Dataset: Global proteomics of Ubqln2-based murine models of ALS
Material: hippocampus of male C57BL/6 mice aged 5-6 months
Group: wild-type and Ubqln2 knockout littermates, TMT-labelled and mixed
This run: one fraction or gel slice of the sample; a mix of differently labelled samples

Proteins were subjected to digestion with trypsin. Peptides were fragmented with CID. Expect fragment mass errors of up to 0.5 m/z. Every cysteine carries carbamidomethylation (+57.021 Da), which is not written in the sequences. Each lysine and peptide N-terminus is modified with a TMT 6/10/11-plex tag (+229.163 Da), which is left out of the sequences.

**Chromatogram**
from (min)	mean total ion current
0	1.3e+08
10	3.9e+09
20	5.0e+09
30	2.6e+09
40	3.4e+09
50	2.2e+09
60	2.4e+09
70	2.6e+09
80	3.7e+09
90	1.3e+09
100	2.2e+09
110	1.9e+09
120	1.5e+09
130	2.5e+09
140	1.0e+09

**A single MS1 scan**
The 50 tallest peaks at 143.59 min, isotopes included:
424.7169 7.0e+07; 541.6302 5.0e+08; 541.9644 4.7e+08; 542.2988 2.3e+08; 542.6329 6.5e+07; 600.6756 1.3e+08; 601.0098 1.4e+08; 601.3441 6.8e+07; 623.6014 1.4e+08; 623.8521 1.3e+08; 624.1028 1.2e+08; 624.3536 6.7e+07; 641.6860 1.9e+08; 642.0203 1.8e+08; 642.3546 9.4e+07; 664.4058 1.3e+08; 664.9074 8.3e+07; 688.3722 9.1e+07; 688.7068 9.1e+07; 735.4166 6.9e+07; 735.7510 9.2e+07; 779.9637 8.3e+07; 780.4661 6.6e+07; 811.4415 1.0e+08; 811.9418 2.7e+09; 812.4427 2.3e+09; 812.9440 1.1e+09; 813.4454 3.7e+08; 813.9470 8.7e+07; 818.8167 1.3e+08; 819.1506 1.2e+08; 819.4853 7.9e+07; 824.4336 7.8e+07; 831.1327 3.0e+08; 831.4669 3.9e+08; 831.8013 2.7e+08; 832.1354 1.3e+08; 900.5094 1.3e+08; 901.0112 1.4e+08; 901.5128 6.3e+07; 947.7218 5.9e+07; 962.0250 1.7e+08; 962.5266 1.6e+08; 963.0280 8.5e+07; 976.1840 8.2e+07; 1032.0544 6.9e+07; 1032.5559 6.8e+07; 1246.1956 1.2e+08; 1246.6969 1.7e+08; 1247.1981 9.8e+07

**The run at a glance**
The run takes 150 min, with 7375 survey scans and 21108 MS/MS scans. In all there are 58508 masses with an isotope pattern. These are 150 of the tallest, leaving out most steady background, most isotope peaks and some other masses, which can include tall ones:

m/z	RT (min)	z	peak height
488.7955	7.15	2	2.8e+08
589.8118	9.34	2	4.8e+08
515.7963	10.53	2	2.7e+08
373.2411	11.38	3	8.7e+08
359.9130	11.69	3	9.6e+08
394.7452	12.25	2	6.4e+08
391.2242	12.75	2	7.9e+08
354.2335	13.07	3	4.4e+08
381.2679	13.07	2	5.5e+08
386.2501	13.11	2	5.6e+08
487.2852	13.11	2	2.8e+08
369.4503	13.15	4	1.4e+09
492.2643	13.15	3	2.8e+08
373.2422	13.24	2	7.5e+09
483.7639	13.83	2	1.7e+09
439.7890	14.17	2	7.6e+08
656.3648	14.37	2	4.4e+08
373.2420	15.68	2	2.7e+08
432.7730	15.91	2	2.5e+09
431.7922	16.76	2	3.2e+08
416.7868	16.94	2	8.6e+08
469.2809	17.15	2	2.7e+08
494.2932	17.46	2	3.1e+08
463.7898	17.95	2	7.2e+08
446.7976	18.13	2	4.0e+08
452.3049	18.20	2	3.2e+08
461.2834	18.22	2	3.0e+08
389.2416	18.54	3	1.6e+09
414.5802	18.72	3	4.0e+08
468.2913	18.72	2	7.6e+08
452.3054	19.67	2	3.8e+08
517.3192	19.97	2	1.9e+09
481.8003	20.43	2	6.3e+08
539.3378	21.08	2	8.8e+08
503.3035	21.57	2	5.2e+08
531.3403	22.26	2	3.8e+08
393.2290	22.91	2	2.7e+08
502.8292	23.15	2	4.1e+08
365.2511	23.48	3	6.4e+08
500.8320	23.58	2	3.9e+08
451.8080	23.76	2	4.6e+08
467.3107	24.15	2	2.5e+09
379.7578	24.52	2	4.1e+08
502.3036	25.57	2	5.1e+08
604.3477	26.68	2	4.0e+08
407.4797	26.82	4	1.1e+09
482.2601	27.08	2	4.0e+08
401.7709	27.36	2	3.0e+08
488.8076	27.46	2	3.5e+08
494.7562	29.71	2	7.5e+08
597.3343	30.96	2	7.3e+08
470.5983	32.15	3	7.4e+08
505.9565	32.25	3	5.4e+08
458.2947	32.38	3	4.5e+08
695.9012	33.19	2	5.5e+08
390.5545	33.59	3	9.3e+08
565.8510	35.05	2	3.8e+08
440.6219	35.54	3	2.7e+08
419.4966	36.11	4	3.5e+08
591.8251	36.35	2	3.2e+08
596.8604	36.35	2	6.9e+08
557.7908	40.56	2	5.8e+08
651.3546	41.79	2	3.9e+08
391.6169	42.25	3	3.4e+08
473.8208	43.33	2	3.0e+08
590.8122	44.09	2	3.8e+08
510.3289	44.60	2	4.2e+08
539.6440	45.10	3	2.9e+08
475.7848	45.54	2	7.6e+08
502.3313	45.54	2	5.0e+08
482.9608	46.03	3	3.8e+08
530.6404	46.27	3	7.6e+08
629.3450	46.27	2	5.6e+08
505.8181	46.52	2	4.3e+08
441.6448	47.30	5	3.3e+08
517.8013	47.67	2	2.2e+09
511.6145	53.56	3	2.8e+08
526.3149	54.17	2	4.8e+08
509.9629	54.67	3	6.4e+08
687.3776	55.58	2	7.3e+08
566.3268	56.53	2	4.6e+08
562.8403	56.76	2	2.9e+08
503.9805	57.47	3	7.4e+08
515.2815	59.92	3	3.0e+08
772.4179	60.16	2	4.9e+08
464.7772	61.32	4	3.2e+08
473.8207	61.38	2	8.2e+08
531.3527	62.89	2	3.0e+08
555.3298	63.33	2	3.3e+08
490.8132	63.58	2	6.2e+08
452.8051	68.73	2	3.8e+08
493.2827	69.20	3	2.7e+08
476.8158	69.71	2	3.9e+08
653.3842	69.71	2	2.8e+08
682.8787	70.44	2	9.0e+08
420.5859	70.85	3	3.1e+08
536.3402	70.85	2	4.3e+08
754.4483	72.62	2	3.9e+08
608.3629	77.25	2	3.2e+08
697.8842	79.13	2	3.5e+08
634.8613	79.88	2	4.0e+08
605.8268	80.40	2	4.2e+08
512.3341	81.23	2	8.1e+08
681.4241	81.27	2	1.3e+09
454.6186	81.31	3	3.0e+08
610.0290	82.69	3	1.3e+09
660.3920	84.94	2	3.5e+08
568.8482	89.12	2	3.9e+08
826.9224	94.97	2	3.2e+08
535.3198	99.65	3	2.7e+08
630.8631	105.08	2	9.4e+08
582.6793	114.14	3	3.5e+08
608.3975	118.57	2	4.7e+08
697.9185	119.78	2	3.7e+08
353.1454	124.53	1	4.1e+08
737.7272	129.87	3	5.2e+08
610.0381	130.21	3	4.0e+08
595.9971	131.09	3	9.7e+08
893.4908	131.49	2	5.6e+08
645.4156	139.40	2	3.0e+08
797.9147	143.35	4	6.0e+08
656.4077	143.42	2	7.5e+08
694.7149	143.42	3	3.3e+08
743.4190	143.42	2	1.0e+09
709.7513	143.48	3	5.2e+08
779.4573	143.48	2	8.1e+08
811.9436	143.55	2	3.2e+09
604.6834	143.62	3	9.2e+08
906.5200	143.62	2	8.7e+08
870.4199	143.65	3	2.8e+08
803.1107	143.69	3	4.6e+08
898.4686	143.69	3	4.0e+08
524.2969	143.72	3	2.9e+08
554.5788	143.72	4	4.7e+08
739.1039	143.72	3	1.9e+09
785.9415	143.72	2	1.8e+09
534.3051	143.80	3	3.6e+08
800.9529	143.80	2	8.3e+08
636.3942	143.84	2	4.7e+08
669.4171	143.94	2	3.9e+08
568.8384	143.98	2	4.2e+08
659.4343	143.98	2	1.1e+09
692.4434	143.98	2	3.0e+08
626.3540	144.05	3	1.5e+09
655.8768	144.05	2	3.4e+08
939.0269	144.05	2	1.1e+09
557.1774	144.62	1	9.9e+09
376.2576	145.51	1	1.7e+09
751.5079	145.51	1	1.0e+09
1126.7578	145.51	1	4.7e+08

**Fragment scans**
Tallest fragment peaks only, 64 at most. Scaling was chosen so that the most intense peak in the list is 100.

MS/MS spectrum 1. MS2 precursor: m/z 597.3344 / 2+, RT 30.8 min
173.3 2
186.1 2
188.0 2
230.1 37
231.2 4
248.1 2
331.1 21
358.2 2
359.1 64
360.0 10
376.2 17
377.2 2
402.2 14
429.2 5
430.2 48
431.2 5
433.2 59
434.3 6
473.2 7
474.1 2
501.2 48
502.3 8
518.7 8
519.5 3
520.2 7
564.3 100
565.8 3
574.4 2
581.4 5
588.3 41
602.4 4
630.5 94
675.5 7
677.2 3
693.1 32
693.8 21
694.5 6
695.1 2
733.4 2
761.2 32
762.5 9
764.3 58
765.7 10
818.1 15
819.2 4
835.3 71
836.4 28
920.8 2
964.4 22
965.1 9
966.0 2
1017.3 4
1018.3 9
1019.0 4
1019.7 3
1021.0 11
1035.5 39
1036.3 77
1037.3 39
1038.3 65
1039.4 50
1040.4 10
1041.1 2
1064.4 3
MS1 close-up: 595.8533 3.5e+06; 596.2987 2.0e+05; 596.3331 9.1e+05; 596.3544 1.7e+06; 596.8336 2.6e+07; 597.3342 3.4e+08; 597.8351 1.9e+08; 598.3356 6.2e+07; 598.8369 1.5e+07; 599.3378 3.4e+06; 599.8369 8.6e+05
Ranking:
* EAAEMGK 99%
Peak identities: 564.3 -> y3 | 835.3 -> y6 | 359.1 -> b1 | 433.2 -> y2 | 764.3 -> y5 | 501.2 -> b3 | 430.2 -> b2 | 588.3 -> parent-H2O++ | 693.1 -> y4 | 761.2 -> b5 | 836.4 -> y6 iso1 | 331.1 -> a1 | 376.2 -> y1 | 402.2 -> a2 | 360.0 -> b1 iso1 | 502.3 -> b3 iso1 | 473.2 -> a3 | 434.3 -> y2 iso1 | 431.2 -> b2 iso1 | 377.2 -> y1 iso1 | 358.2 -> y1-H2O

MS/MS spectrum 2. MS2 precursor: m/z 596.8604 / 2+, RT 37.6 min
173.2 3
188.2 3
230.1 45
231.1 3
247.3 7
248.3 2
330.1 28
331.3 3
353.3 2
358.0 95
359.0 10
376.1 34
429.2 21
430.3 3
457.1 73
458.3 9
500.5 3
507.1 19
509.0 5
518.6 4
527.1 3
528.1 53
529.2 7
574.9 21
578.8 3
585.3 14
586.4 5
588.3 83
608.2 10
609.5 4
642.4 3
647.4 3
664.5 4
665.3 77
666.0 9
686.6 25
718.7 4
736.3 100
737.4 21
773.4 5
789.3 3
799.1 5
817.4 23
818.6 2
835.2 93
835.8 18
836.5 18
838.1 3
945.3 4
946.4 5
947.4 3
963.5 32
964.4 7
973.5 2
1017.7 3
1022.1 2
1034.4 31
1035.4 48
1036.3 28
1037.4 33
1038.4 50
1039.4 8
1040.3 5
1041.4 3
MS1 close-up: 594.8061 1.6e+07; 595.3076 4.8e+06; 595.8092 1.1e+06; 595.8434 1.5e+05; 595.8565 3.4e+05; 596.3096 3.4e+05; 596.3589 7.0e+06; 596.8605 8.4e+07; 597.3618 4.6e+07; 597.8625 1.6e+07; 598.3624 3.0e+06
Ranking:
* QVAGTMK 99%
Peak identities: 736.3 -> y5 | 358.0 -> b1 | 835.2 -> y6 | 665.3 -> y4 | 457.1 -> b2 | 528.1 -> b3 | 376.1 -> y1 | 330.1 -> a1 | 817.4 -> b6 | 429.2 -> a2 | 737.4 -> y5 iso1 | 507.1 -> y2 | 585.3 -> b4 | 608.2 -> y3 | 359.0 -> b1 iso1 | 458.3 -> b2 iso1 | 529.2 -> b3 iso1 | 586.4 -> b4 iso1 | 818.6 -> b6 iso1

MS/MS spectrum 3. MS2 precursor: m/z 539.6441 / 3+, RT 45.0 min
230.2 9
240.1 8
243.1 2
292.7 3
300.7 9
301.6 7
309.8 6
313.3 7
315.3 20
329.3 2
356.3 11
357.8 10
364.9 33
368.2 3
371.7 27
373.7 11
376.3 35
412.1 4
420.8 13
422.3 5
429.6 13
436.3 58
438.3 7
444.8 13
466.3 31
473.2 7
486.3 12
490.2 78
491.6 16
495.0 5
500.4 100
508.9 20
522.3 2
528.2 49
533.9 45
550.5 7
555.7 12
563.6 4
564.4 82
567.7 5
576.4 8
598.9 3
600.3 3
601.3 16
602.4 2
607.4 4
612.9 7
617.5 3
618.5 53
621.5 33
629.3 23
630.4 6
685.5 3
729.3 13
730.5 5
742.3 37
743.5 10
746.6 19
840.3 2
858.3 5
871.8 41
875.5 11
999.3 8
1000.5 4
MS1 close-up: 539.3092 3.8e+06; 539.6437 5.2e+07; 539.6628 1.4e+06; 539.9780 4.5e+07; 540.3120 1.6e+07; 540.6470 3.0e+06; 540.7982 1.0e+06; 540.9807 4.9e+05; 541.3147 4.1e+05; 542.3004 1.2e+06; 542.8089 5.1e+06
Ranking:
* VHYLEQQNK 99%
Peak identities: 500.4 -> b6++ | 564.4 -> b7++ | 490.2 -> y2 | 436.3 -> b5++ | 618.5 -> y3 | 533.9 -> parent-H2O+++ | 742.3 -> b4 | 376.3 -> y1 | 621.5 -> b8++ | 466.3 -> b2 | 371.7 -> b4++ | 629.3 -> b3 | 315.3 -> b3++ | 746.6 -> y4 | 491.6 -> b6-H2O++ | 601.3 -> a3 or y3-NH3 | 373.7 -> y4++ | 875.5 -> y5 | 743.5 -> b4 iso1 | 999.3 -> b6 | 576.4 -> y7++ | 309.8 -> y3++ | 630.4 -> b3 iso1 | 495.0 -> y6++ | 1000.5 -> b6 iso1 | 329.3 -> b1

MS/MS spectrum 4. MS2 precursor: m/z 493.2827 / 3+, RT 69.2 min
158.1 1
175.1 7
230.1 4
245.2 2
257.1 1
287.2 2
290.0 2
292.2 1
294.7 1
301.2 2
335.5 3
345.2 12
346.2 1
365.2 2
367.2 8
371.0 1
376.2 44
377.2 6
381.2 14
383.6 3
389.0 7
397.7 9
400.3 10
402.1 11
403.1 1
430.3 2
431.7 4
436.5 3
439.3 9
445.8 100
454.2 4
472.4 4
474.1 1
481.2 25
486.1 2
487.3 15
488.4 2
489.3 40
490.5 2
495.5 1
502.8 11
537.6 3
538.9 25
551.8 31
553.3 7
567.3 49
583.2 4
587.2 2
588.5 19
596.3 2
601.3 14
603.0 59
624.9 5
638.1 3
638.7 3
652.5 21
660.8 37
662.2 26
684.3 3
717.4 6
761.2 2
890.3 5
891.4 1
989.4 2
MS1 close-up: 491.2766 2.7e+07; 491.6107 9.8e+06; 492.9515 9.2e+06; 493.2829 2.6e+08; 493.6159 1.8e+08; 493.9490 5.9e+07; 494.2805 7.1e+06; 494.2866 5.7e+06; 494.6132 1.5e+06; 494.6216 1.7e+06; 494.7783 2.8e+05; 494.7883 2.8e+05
Ranking:
* HSFCEVLK 90%
Peak identities: 445.8 -> b5++ | 376.2 -> y1 | 489.3 -> y2 | 551.8 -> b7++ | 588.5 -> y3 | 487.3 -> parent-H2O+++ | 601.3 -> b3 | 381.2 -> b4++ | 439.3 -> y5++ | 367.2 -> b1 | 717.4 -> y4 | 377.2 -> y1 iso1 | 890.3 -> b5 | 454.2 -> b2 | 761.2 -> b4 | 989.4 -> b6 | 891.4 -> b5 iso1

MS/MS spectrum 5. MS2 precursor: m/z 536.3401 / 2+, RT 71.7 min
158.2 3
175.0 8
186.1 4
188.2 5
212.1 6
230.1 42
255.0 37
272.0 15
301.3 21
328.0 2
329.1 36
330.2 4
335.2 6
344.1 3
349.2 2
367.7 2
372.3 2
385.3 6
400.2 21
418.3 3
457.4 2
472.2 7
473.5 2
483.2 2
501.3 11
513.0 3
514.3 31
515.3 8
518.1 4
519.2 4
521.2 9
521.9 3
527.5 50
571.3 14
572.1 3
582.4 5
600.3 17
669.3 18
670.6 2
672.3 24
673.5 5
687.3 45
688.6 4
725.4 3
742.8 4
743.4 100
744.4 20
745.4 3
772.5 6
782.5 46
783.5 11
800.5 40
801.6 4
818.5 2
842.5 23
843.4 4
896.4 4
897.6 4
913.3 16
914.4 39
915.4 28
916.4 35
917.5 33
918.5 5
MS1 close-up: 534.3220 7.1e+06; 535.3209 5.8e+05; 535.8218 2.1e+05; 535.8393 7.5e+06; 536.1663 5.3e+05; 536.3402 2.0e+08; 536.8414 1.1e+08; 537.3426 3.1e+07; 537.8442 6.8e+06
Ranking:
* VATVSLPR 99%
Peak identities: 743.4 -> y7 | 527.5 -> parent-H2O++ | 782.5 -> b6-H2O | 687.3 -> b5 | 800.5 -> b6 | 255.0 -> y2-NH3 | 329.1 -> b1 | 672.3 -> y6 | 301.3 -> a1 | 400.2 -> b2 | 744.4 -> y7 iso1 | 669.3 -> b5-H2O | 600.3 -> b4 | 272.0 -> y2 | 571.3 -> y5 | 783.5 -> b6-H2O iso1 | 501.3 -> b3 | 175.0 -> y1 | 472.2 -> y4 | 385.3 -> y3 | 582.4 -> b4-H2O | 673.5 -> y6 iso1 | 801.6 -> b6 iso1 | 897.6 -> b7 | 572.1 -> y5 iso1 | 725.4 -> y7-H2O | 483.2 -> b3-H2O

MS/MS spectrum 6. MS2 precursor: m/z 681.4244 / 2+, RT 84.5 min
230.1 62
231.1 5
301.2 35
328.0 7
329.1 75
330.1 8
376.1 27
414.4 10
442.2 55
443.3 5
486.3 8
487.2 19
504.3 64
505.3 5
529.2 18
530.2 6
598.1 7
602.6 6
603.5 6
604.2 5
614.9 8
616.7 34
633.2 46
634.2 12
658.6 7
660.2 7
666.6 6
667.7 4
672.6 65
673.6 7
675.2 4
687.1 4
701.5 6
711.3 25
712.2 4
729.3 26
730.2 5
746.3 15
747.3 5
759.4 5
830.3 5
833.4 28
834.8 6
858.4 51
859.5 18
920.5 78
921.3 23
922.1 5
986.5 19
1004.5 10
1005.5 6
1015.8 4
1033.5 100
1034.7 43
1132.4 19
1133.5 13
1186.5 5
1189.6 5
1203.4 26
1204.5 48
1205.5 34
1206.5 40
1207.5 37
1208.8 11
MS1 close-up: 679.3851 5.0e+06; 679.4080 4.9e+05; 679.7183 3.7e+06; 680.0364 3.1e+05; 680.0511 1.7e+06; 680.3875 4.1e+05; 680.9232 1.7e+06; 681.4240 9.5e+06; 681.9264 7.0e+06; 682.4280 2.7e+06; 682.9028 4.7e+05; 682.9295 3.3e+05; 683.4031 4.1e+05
Ranking:
* VISSIEQK 70%
* VLSSIEQK 25%
Peak identities for the leading candidate: 1033.5 -> y7 | 920.5 -> y6 | 329.1 -> b1 | 672.6 -> parent-H2O++ | 504.3 -> y2 | 442.2 -> b2 | 858.4 -> b6 | 633.2 -> y3 | 301.2 -> a1 | 833.4 -> y5 | 376.1 -> y1 | 729.3 -> b5 | 711.3 -> b5-H2O | 921.3 -> y6 iso1 | 487.2 -> y2-NH3 | 986.5 -> b7 | 859.5 -> b6 iso1 | 529.2 -> b3 | 746.3 -> y4 | 634.2 -> y3 iso1 | 414.4 -> a2 | 486.3 -> y2-H2O | 530.2 -> b3 iso1 | 701.5 -> a5 | 730.2 -> b5 iso1 | 505.3 -> y2 iso1 | 747.3 -> y4 iso1 | 443.3 -> b2 iso1 | 830.3 -> a6 | 712.2 -> b5-H2O iso1

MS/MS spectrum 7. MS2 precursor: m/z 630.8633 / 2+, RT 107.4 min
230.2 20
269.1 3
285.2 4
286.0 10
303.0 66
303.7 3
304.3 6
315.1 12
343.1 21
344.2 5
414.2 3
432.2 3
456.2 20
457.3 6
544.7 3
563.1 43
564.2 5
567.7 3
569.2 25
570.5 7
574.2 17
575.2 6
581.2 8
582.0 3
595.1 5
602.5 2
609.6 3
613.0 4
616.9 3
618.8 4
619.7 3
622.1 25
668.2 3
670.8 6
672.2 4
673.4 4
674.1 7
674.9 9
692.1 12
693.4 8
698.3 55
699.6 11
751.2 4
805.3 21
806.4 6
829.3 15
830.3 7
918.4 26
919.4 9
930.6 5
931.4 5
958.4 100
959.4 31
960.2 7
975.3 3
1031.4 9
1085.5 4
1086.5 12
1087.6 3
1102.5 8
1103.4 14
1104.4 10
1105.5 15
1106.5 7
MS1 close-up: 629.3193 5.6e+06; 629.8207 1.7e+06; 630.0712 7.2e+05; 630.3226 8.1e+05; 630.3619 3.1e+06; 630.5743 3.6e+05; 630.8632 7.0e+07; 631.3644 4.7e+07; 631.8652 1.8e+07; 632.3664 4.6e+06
Ranking:
* LLIEMEQR 99%
Peak identities: 958.4 -> b6 | 303.0 -> y2 | 698.3 -> b4 | 563.1 -> y4 | 959.4 -> b6 iso1 | 918.4 -> y7 | 569.2 -> b3 | 343.1 -> b1 | 805.3 -> y6 | 456.2 -> b2 | 829.3 -> b5 | 1086.5 -> b7 | 692.1 -> y5 | 315.1 -> a1 | 286.0 -> y2-NH3 | 919.4 -> y7 iso1 | 674.1 -> y5-H2O | 830.3 -> b5 iso1 | 806.4 -> y6 iso1 | 457.3 -> b2 iso1 | 564.2 -> y4 iso1 | 432.2 -> y3 | 1087.6 -> b7 iso1

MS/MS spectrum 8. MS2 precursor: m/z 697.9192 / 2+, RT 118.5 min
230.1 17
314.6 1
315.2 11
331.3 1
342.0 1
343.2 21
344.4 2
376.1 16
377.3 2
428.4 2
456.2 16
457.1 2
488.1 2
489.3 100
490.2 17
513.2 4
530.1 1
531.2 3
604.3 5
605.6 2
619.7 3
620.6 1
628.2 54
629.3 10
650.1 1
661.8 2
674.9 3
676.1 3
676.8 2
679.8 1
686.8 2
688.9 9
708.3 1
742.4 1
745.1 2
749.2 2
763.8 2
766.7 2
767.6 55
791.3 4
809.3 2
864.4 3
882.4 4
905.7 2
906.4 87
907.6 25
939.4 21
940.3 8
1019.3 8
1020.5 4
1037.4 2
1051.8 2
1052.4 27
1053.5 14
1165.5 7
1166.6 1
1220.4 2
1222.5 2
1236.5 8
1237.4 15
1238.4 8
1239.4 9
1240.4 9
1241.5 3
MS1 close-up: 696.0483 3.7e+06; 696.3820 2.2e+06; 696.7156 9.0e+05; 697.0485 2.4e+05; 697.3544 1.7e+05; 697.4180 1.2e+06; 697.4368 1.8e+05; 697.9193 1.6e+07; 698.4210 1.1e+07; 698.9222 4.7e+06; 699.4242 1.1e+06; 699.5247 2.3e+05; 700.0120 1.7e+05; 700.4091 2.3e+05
Ranking:
* ILGDYDIK 99%
Peak identities: 489.3 -> y2 | 906.4 -> b6 | 767.6 -> y4 | 628.2 -> b4 | 1052.4 -> y7 | 907.6 -> b6 iso1 | 343.2 -> b1 | 939.4 -> y6 | 490.2 -> y2 iso1 | 456.2 -> b2 | 376.1 -> y1 | 1053.5 -> y7 iso1 | 315.2 -> a1 | 629.3 -> b4 iso1 | 688.9 -> parent-H2O++ | 1019.3 -> b7 | 940.3 -> y6 iso1 | 604.3 -> y3 | 791.3 -> b5 | 1020.5 -> b7 iso1 | 513.2 -> b3 | 882.4 -> y5 | 864.4 -> y5-H2O | 457.1 -> b2 iso1 | 377.3 -> y1 iso1

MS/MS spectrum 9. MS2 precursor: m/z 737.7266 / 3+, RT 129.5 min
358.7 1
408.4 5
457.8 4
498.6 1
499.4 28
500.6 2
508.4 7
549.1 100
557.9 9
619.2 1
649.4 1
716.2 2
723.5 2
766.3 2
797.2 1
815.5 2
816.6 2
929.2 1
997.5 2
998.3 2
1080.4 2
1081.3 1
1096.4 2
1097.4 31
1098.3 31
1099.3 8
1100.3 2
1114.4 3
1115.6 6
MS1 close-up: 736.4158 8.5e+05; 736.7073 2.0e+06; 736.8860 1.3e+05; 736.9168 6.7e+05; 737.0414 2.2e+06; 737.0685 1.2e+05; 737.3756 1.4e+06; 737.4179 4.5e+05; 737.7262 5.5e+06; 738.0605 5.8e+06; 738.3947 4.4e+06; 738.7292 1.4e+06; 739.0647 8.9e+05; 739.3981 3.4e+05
Ranking:
* TVTNAVVTVPAYFNDSQR 90%
Peak identities: 549.1 -> y9++ | 1097.4 -> y9 | 557.9 -> b9++ | 508.4 -> b8++ | 457.8 -> b7++ | 1114.4 -> b9 | 997.5 -> b8-H2O | 716.2 -> b5 | 723.5 -> b12++ | 998.3 -> b8-H2O iso1

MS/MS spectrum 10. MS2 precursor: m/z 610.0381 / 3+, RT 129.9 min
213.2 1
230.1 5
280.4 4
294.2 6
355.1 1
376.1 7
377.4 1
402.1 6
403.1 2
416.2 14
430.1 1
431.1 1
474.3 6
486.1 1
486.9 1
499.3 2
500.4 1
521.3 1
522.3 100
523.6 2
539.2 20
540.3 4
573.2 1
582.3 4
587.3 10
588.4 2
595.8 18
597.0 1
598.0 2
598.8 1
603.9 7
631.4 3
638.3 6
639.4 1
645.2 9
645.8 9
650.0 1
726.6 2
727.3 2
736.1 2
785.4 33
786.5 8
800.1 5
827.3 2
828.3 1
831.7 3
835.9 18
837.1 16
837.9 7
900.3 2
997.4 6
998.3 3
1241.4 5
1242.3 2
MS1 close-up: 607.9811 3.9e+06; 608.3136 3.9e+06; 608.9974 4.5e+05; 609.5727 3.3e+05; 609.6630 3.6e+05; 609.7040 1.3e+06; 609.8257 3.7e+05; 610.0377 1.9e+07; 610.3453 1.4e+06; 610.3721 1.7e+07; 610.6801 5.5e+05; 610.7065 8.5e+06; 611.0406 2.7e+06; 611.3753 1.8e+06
Ranking:
* KPFPDFVYK 99%
Peak identities: 522.3 -> b5++ | 785.4 -> y4 | 539.2 -> y2 | 595.8 -> b6++ | 416.2 -> b3++ | 587.3 -> b1 | 645.2 -> b7++ | 786.5 -> y4 iso1 | 603.9 -> parent-H2O+++ | 376.1 -> y1 | 638.3 -> y3 | 294.2 -> b1++ | 997.4 -> y6 | 540.3 -> y2 iso1 | 998.3 -> y6 iso1 | 499.3 -> y6++ | 588.4 -> b1 iso1 | 639.4 -> y3 iso1

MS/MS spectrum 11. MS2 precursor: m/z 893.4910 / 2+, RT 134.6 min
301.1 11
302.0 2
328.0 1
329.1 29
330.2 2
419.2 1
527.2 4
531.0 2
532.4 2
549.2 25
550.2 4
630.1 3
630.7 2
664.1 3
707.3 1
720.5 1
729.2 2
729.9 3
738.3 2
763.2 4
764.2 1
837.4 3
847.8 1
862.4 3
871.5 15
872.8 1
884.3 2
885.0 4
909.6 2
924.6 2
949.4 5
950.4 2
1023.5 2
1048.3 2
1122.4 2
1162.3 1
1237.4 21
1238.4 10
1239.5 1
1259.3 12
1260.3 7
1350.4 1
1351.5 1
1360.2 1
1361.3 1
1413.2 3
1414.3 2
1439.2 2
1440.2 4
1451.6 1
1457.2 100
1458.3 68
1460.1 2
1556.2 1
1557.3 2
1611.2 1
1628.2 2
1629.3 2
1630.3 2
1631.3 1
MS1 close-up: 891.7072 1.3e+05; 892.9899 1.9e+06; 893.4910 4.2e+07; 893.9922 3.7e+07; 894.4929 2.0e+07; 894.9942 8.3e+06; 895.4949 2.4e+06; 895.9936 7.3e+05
Ranking:
* VPTPNVSVVDLTCR 99%
Peak identities: 329.1 -> b1 | 549.2 -> y4 | 1237.4 -> b10 | 1259.3 -> y11 | 301.1 -> a1 | 1238.4 -> b10 iso1 | 1260.3 -> y11 iso1 | 949.4 -> y8 | 527.2 -> b3 | 550.2 -> y4 iso1 | 763.2 -> y6 | 664.1 -> y5 | 630.1 -> y11++ | 837.4 -> b6 | 862.4 -> y7 | 729.2 -> y13++ | 950.4 -> y8 iso1 | 764.2 -> y6 iso1

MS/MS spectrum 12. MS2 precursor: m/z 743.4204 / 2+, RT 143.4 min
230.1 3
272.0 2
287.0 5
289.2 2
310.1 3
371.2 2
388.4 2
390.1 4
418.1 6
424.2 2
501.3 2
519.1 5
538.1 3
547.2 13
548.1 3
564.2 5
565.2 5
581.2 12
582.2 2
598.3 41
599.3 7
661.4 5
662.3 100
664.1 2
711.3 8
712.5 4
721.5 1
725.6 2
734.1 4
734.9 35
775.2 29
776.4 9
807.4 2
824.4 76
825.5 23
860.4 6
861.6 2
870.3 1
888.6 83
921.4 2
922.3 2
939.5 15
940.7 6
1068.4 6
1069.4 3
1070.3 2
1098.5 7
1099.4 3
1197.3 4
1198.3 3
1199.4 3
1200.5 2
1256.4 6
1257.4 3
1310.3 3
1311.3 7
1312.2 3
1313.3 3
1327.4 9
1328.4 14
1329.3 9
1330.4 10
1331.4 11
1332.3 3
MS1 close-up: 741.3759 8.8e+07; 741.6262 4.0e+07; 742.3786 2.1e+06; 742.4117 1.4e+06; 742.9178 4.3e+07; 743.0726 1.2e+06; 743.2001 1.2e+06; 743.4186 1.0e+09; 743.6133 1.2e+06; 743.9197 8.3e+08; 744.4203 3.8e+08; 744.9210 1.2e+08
Ranking:
* GMEDLIPLVNR 99%
Peak identities: 662.3 -> b4 | 888.6 -> b6 | 824.4 -> y7 | 598.3 -> y5 | 775.2 -> b5 | 825.5 -> y7 iso1 | 939.5 -> y8 | 547.2 -> b3 | 581.2 -> y5-NH3 | 711.3 -> y6 | 599.3 -> y5 iso1 | 1098.5 -> b8 | 1068.4 -> y9 | 418.1 -> b2 | 860.4 -> a6 | 287.0 -> b1 | 519.1 -> a3 | 712.5 -> y6 iso1 | 390.1 -> a2 | 1069.4 -> y9 iso1 | 1099.4 -> b8 iso1 | 548.1 -> b3 iso1 | 807.4 -> y7-NH3 | 921.4 -> y8-H2O | 272.0 -> y2-NH3 | 582.2 -> y5-NH3 iso1 | 870.3 -> b6-H2O

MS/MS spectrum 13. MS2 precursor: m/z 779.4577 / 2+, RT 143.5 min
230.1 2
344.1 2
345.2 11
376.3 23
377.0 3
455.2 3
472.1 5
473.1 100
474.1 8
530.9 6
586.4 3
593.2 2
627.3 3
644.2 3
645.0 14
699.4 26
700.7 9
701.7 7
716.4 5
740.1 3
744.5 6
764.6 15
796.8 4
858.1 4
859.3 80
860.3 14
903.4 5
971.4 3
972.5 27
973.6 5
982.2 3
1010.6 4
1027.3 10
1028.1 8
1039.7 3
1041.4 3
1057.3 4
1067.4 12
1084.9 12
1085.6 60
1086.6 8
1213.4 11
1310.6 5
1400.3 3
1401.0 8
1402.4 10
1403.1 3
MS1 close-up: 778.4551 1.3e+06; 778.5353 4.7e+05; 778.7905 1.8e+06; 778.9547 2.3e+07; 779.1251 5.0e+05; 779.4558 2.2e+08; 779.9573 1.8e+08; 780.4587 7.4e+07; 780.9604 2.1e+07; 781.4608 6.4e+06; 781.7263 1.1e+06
Ranking:
* DWNVDLIPK 99%
Peak identities: 473.1 -> y2 | 859.3 -> b5 | 1085.6 -> b7 | 972.5 -> b6 | 699.4 -> y4 | 376.3 -> y1 | 645.0 -> b3 | 860.3 -> b5 iso1 | 1067.4 -> b7-H2O | 1213.4 -> y8 | 345.2 -> b1 | 1027.3 -> y7 | 1028.1 -> y7 iso1 | 1086.6 -> b7 iso1 | 474.1 -> y2 iso1 | 744.5 -> b4 | 973.6 -> b6 iso1 | 716.4 -> a4 | 1010.6 -> y7-NH3 | 586.4 -> y3 | 455.2 -> y2-H2O | 627.3 -> b3-H2O

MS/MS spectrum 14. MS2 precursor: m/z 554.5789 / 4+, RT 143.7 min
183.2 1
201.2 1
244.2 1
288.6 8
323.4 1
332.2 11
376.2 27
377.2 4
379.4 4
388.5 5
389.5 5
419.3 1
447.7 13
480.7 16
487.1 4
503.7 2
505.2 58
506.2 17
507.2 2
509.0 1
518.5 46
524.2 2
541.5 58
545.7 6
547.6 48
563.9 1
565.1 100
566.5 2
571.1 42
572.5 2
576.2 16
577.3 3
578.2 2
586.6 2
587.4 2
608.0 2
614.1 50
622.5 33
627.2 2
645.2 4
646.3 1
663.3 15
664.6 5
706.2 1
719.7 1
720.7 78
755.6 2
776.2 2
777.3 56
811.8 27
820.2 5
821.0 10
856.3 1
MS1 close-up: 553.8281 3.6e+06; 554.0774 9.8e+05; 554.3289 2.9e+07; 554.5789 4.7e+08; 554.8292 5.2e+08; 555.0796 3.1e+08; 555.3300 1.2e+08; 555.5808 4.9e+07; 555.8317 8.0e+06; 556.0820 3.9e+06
Ranking:
* IHFPLATYAPVISAEK 99%
Peak identities: 720.7 -> b11++ | 505.2 -> y2 | 777.3 -> b12++ | 622.5 -> b9++ | 376.2 -> y1 | 811.8 -> b13-H2O++ or b13-NH3++ | 506.2 -> y2 iso1 | 576.2 -> y3 | 663.3 -> y4 | 332.2 -> y4++ | 288.6 -> y3++ | 377.2 -> y1 iso1 | 577.3 -> y3 iso1

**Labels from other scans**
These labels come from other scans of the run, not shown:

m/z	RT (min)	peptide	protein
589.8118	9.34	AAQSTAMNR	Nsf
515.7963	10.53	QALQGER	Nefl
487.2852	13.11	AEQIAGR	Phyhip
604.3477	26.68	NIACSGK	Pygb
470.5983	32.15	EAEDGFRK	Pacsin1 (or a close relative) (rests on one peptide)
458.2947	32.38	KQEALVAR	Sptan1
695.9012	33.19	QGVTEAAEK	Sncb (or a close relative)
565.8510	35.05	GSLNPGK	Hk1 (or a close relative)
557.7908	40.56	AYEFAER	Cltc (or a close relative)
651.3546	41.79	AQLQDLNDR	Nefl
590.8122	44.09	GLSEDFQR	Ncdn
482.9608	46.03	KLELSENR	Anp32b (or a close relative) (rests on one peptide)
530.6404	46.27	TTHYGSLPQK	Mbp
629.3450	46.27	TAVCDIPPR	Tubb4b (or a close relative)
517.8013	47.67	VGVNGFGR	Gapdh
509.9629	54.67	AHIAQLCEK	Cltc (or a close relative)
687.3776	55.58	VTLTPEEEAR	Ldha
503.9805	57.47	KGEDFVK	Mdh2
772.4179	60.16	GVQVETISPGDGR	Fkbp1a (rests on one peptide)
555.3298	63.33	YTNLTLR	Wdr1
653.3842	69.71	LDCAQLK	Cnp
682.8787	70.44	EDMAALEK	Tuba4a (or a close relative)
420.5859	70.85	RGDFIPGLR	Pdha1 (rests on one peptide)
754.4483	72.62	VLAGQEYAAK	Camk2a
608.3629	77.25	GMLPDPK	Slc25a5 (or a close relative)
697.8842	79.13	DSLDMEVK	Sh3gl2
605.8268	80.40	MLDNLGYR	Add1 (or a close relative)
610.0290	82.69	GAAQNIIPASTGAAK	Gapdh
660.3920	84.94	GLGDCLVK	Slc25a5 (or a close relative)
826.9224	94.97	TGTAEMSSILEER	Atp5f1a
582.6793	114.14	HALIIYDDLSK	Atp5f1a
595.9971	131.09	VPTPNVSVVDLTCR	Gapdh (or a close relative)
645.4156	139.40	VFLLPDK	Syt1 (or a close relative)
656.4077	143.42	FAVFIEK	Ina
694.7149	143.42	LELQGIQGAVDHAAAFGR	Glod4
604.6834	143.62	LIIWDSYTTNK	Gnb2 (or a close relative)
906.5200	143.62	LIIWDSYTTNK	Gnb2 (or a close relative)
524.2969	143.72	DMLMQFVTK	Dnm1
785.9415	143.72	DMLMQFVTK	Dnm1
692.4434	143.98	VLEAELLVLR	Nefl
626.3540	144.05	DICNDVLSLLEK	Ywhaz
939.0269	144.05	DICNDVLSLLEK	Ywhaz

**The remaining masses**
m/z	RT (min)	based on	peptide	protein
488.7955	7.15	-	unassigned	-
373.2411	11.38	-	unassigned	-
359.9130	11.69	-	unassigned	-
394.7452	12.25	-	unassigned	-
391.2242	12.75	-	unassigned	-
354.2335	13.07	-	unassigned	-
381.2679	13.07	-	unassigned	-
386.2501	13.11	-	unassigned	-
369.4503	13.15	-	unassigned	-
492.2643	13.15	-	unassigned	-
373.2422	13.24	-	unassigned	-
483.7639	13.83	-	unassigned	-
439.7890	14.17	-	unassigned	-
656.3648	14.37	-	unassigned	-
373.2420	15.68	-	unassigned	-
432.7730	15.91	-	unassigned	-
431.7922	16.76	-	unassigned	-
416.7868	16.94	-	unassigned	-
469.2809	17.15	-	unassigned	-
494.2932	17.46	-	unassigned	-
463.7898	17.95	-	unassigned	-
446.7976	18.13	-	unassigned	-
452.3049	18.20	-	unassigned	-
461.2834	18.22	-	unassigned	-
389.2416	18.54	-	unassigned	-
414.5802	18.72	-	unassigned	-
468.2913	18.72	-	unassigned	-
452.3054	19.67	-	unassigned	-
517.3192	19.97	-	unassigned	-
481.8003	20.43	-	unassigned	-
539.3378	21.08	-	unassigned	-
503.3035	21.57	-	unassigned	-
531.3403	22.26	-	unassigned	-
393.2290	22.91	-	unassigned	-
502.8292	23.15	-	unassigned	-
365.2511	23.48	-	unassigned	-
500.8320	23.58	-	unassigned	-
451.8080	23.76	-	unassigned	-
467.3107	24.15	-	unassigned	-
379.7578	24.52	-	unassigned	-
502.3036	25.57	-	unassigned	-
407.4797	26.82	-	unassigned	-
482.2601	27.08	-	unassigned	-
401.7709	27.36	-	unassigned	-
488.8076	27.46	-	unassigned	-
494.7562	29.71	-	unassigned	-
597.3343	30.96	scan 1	EAAEMGK	Eef1a1 (or a close relative)
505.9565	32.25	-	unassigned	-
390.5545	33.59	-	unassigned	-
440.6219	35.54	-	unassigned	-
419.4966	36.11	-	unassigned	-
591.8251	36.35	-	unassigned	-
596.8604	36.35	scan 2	QVAGTMK	Atp5f1a
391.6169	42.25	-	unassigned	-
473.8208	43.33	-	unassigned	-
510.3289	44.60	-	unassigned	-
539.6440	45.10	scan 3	VHYLEQQNK	Nefm
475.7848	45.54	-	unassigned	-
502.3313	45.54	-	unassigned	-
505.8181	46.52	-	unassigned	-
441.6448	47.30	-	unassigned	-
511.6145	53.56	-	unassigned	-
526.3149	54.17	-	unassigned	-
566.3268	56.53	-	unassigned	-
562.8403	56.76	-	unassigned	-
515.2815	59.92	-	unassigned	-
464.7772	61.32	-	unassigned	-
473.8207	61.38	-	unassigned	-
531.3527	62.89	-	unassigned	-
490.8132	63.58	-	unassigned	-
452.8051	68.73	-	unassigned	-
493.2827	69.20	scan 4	HSFCEVLK	Ndufs1
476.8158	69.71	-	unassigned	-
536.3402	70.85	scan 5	VATVSLPR	Trypsin (P00761) of Sus scrofa, a contaminant
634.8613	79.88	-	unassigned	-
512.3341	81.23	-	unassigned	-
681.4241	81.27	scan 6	VISSIEQK (I or L uncertain)	Ywhah (or a close relative)
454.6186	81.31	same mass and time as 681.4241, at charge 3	VISSIEQK (I or L uncertain)	Ywhah (or a close relative)
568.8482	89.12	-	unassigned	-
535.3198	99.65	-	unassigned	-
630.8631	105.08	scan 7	LLIEMEQR	Ckb
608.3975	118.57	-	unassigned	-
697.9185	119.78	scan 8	ILGDYDIK	Syn2
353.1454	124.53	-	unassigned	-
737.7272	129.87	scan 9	TVTNAVVTVPAYFNDSQR	Hspa8
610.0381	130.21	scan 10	KPFPDFVYK	Dpysl2
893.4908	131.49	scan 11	VPTPNVSVVDLTCR	Gapdh (or a close relative)
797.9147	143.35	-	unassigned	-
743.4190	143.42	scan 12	GMEDLIPLVNR	Dnm1
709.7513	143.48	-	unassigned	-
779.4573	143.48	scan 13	DWNVDLIPK	Gdi1 (or a close relative)
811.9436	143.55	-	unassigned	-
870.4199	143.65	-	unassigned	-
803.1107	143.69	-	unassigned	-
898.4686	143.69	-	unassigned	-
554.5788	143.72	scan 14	IHFPLATYAPVISAEK	Tuba4a (or a close relative)
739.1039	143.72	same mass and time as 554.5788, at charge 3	IHFPLATYAPVISAEK	Tuba4a (or a close relative)
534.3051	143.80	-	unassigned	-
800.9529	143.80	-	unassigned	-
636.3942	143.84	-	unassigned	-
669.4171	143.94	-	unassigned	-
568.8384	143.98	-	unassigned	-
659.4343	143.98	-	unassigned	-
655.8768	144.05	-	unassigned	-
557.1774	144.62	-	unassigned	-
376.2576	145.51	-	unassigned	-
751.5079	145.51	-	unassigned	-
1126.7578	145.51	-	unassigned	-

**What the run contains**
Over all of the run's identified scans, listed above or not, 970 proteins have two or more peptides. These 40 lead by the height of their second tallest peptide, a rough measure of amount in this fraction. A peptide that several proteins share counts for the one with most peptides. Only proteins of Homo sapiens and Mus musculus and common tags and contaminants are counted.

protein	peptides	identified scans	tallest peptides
Glyceraldehyde-3-phosphate dehydrogenase (Gapdh, P16858)	5	31	2.2e+09 1.3e+09 9.7e+08
14-3-3 protein zeta/delta (Ywhaz, P63101)	7	14	1.5e+09 1.3e+09 8.7e+06
Dynamin-1 (Dnm1, P39053)	9	26	1.8e+09 1.0e+09 4.1e+07
Clathrin heavy chain 1 (Cltc, Q68FD5)	11	31	6.4e+08 5.8e+08 1.3e+08
Tubulin alpha-4A chain (Tuba4a, P68368) (or a close relative)	5	25	9.0e+08 4.7e+08 2.7e+07
ATP synthase F(1) complex subunit alpha, mitochondrial (Atp5f1a, Q03265)	3	25	6.9e+08 3.5e+08 3.2e+08
ADP/ATP translocase 2 (Slc25a5, P51881) (or a close relative)	2	10	3.5e+08 3.2e+08
Neurofilament light polypeptide (Nefl, P08551)	10	18	3.9e+08 3.0e+08 2.7e+08
2',3'-cyclic-nucleotide 3'-phosphodiesterase (Cnp, P16330)	7	18	3.3e+08 2.8e+08 2.1e+08
Spectrin alpha chain, non-erythrocytic 1 (Sptan1, P16546)	20	32	4.5e+08 2.5e+08 2.0e+08
NADH-ubiquinone oxidoreductase 75 kDa subunit, mitochondrial (Ndufs1, Q91VD9)	3	4	2.7e+08 2.4e+08 3.6e+07
Vesicle-fusing ATPase (Nsf, P46460)	8	20	4.8e+08 1.9e+08 1.6e+08
Dihydropyrimidinase-related protein 2 (Dpysl2, A0AAQ4VMY7)	10	24	4.0e+08 1.7e+08 1.1e+08
Glial fibrillary acidic protein (Gfap, P03995)	5	10	1.8e+08 1.6e+08 1.4e+08
WD repeat-containing protein 1 (Wdr1, O88342)	5	7	3.3e+08 1.5e+08 2.8e+06
Clathrin light chain A (Clta, O08585)	3	3	1.7e+08 1.5e+08 3.5e+06
Microtubule-associated protein 2 (Map2, P20357)	14	25	2.3e+08 1.4e+08 1.1e+08
Endophilin-A1 (Sh3gl2, Q62420)	3	17	3.5e+08 1.4e+08 4.7e+07
Transketolase (Tkt, P40142)	6	13	2.0e+08 1.4e+08 4.3e+07
Band 4.1-like protein 3 (Epb41l3, Q9WV92)	6	8	1.5e+08 1.4e+08 7.2e+07
Heat shock cognate 71 kDa protein (Hspa8, P63017)	6	26	5.2e+08 1.3e+08 2.2e+07
AP-2 complex subunit alpha-1 (Ap2a1, P17426)	6	11	1.7e+08 1.2e+08 1.1e+08
Phytanoyl-CoA hydroxylase-interacting protein (Phyhip, Q8K0S0)	4	4	2.8e+08 1.2e+08 1.0e+07
Spectrin beta chain, non-erythrocytic 1 (Sptbn1, Q62261)	12	23	1.3e+08 1.1e+08 7.0e+07
Calcium/calmodulin-dependent protein kinase type II subunit alpha (Camk2a, P11798)	4	17	3.9e+08 1.1e+08 5.6e+07
Neurofilament medium polypeptide (Nefm, P08553)	6	9	2.9e+08 1.1e+08 1.7e+07
Glutamine synthetase (Glul, P15105)	6	8	1.6e+08 1.1e+08 6.4e+07
cAMP-dependent protein kinase type II-alpha regulatory subunit (Prkar2a, P12367)	3	5	2.0e+08 1.1e+08 8.9e+06
60 kDa heat shock protein, mitochondrial (Hspd1, P63038)	3	4	1.4e+08 1.1e+08 5.8e+06
Microtubule-associated protein 1A (Map1a, Q9QYR6)	8	15	1.7e+08 1.0e+08 8.9e+07
Hexokinase-1 (Hk1, P17710)	3	11	3.8e+08 1.0e+08 1.3e+06
Neurochondrin (Ncdn, Q9Z0E0)	6	10	3.8e+08 1.0e+08 5.8e+07
Elongation factor 2 (Eef2, P58252)	6	7	1.8e+08 1.0e+08 8.3e+06
Glycogen phosphorylase, brain form (Pygb, Q8CI94)	5	5	4.0e+08 9.7e+07 6.6e+06
Creatine kinase B-type (Ckb, Q04447)	8	41	9.4e+08 9.3e+07 4.0e+06
Neuronal cell adhesion molecule (Nrcam, Q810U4)	6	7	9.4e+07 9.3e+07 2.2e+07
Reticulon-1 (Rtn1, Q8K0T0)	3	5	2.2e+08 9.3e+07 1.1e+07
Ras-related protein Rab-10 (Rab10, P61027)	3	4	5.8e+08 9.2e+07 9.8e+06
Succinate--CoA ligase [ADP-forming] subunit beta, mitochondrial (Sucla2, Q9Z2I9)	4	15	1.3e+08 8.6e+07 2.8e+07
Protein disulfide-isomerase A3 (Pdia3, P27773)	4	4	1.3e+08 8.5e+07 1.1e+07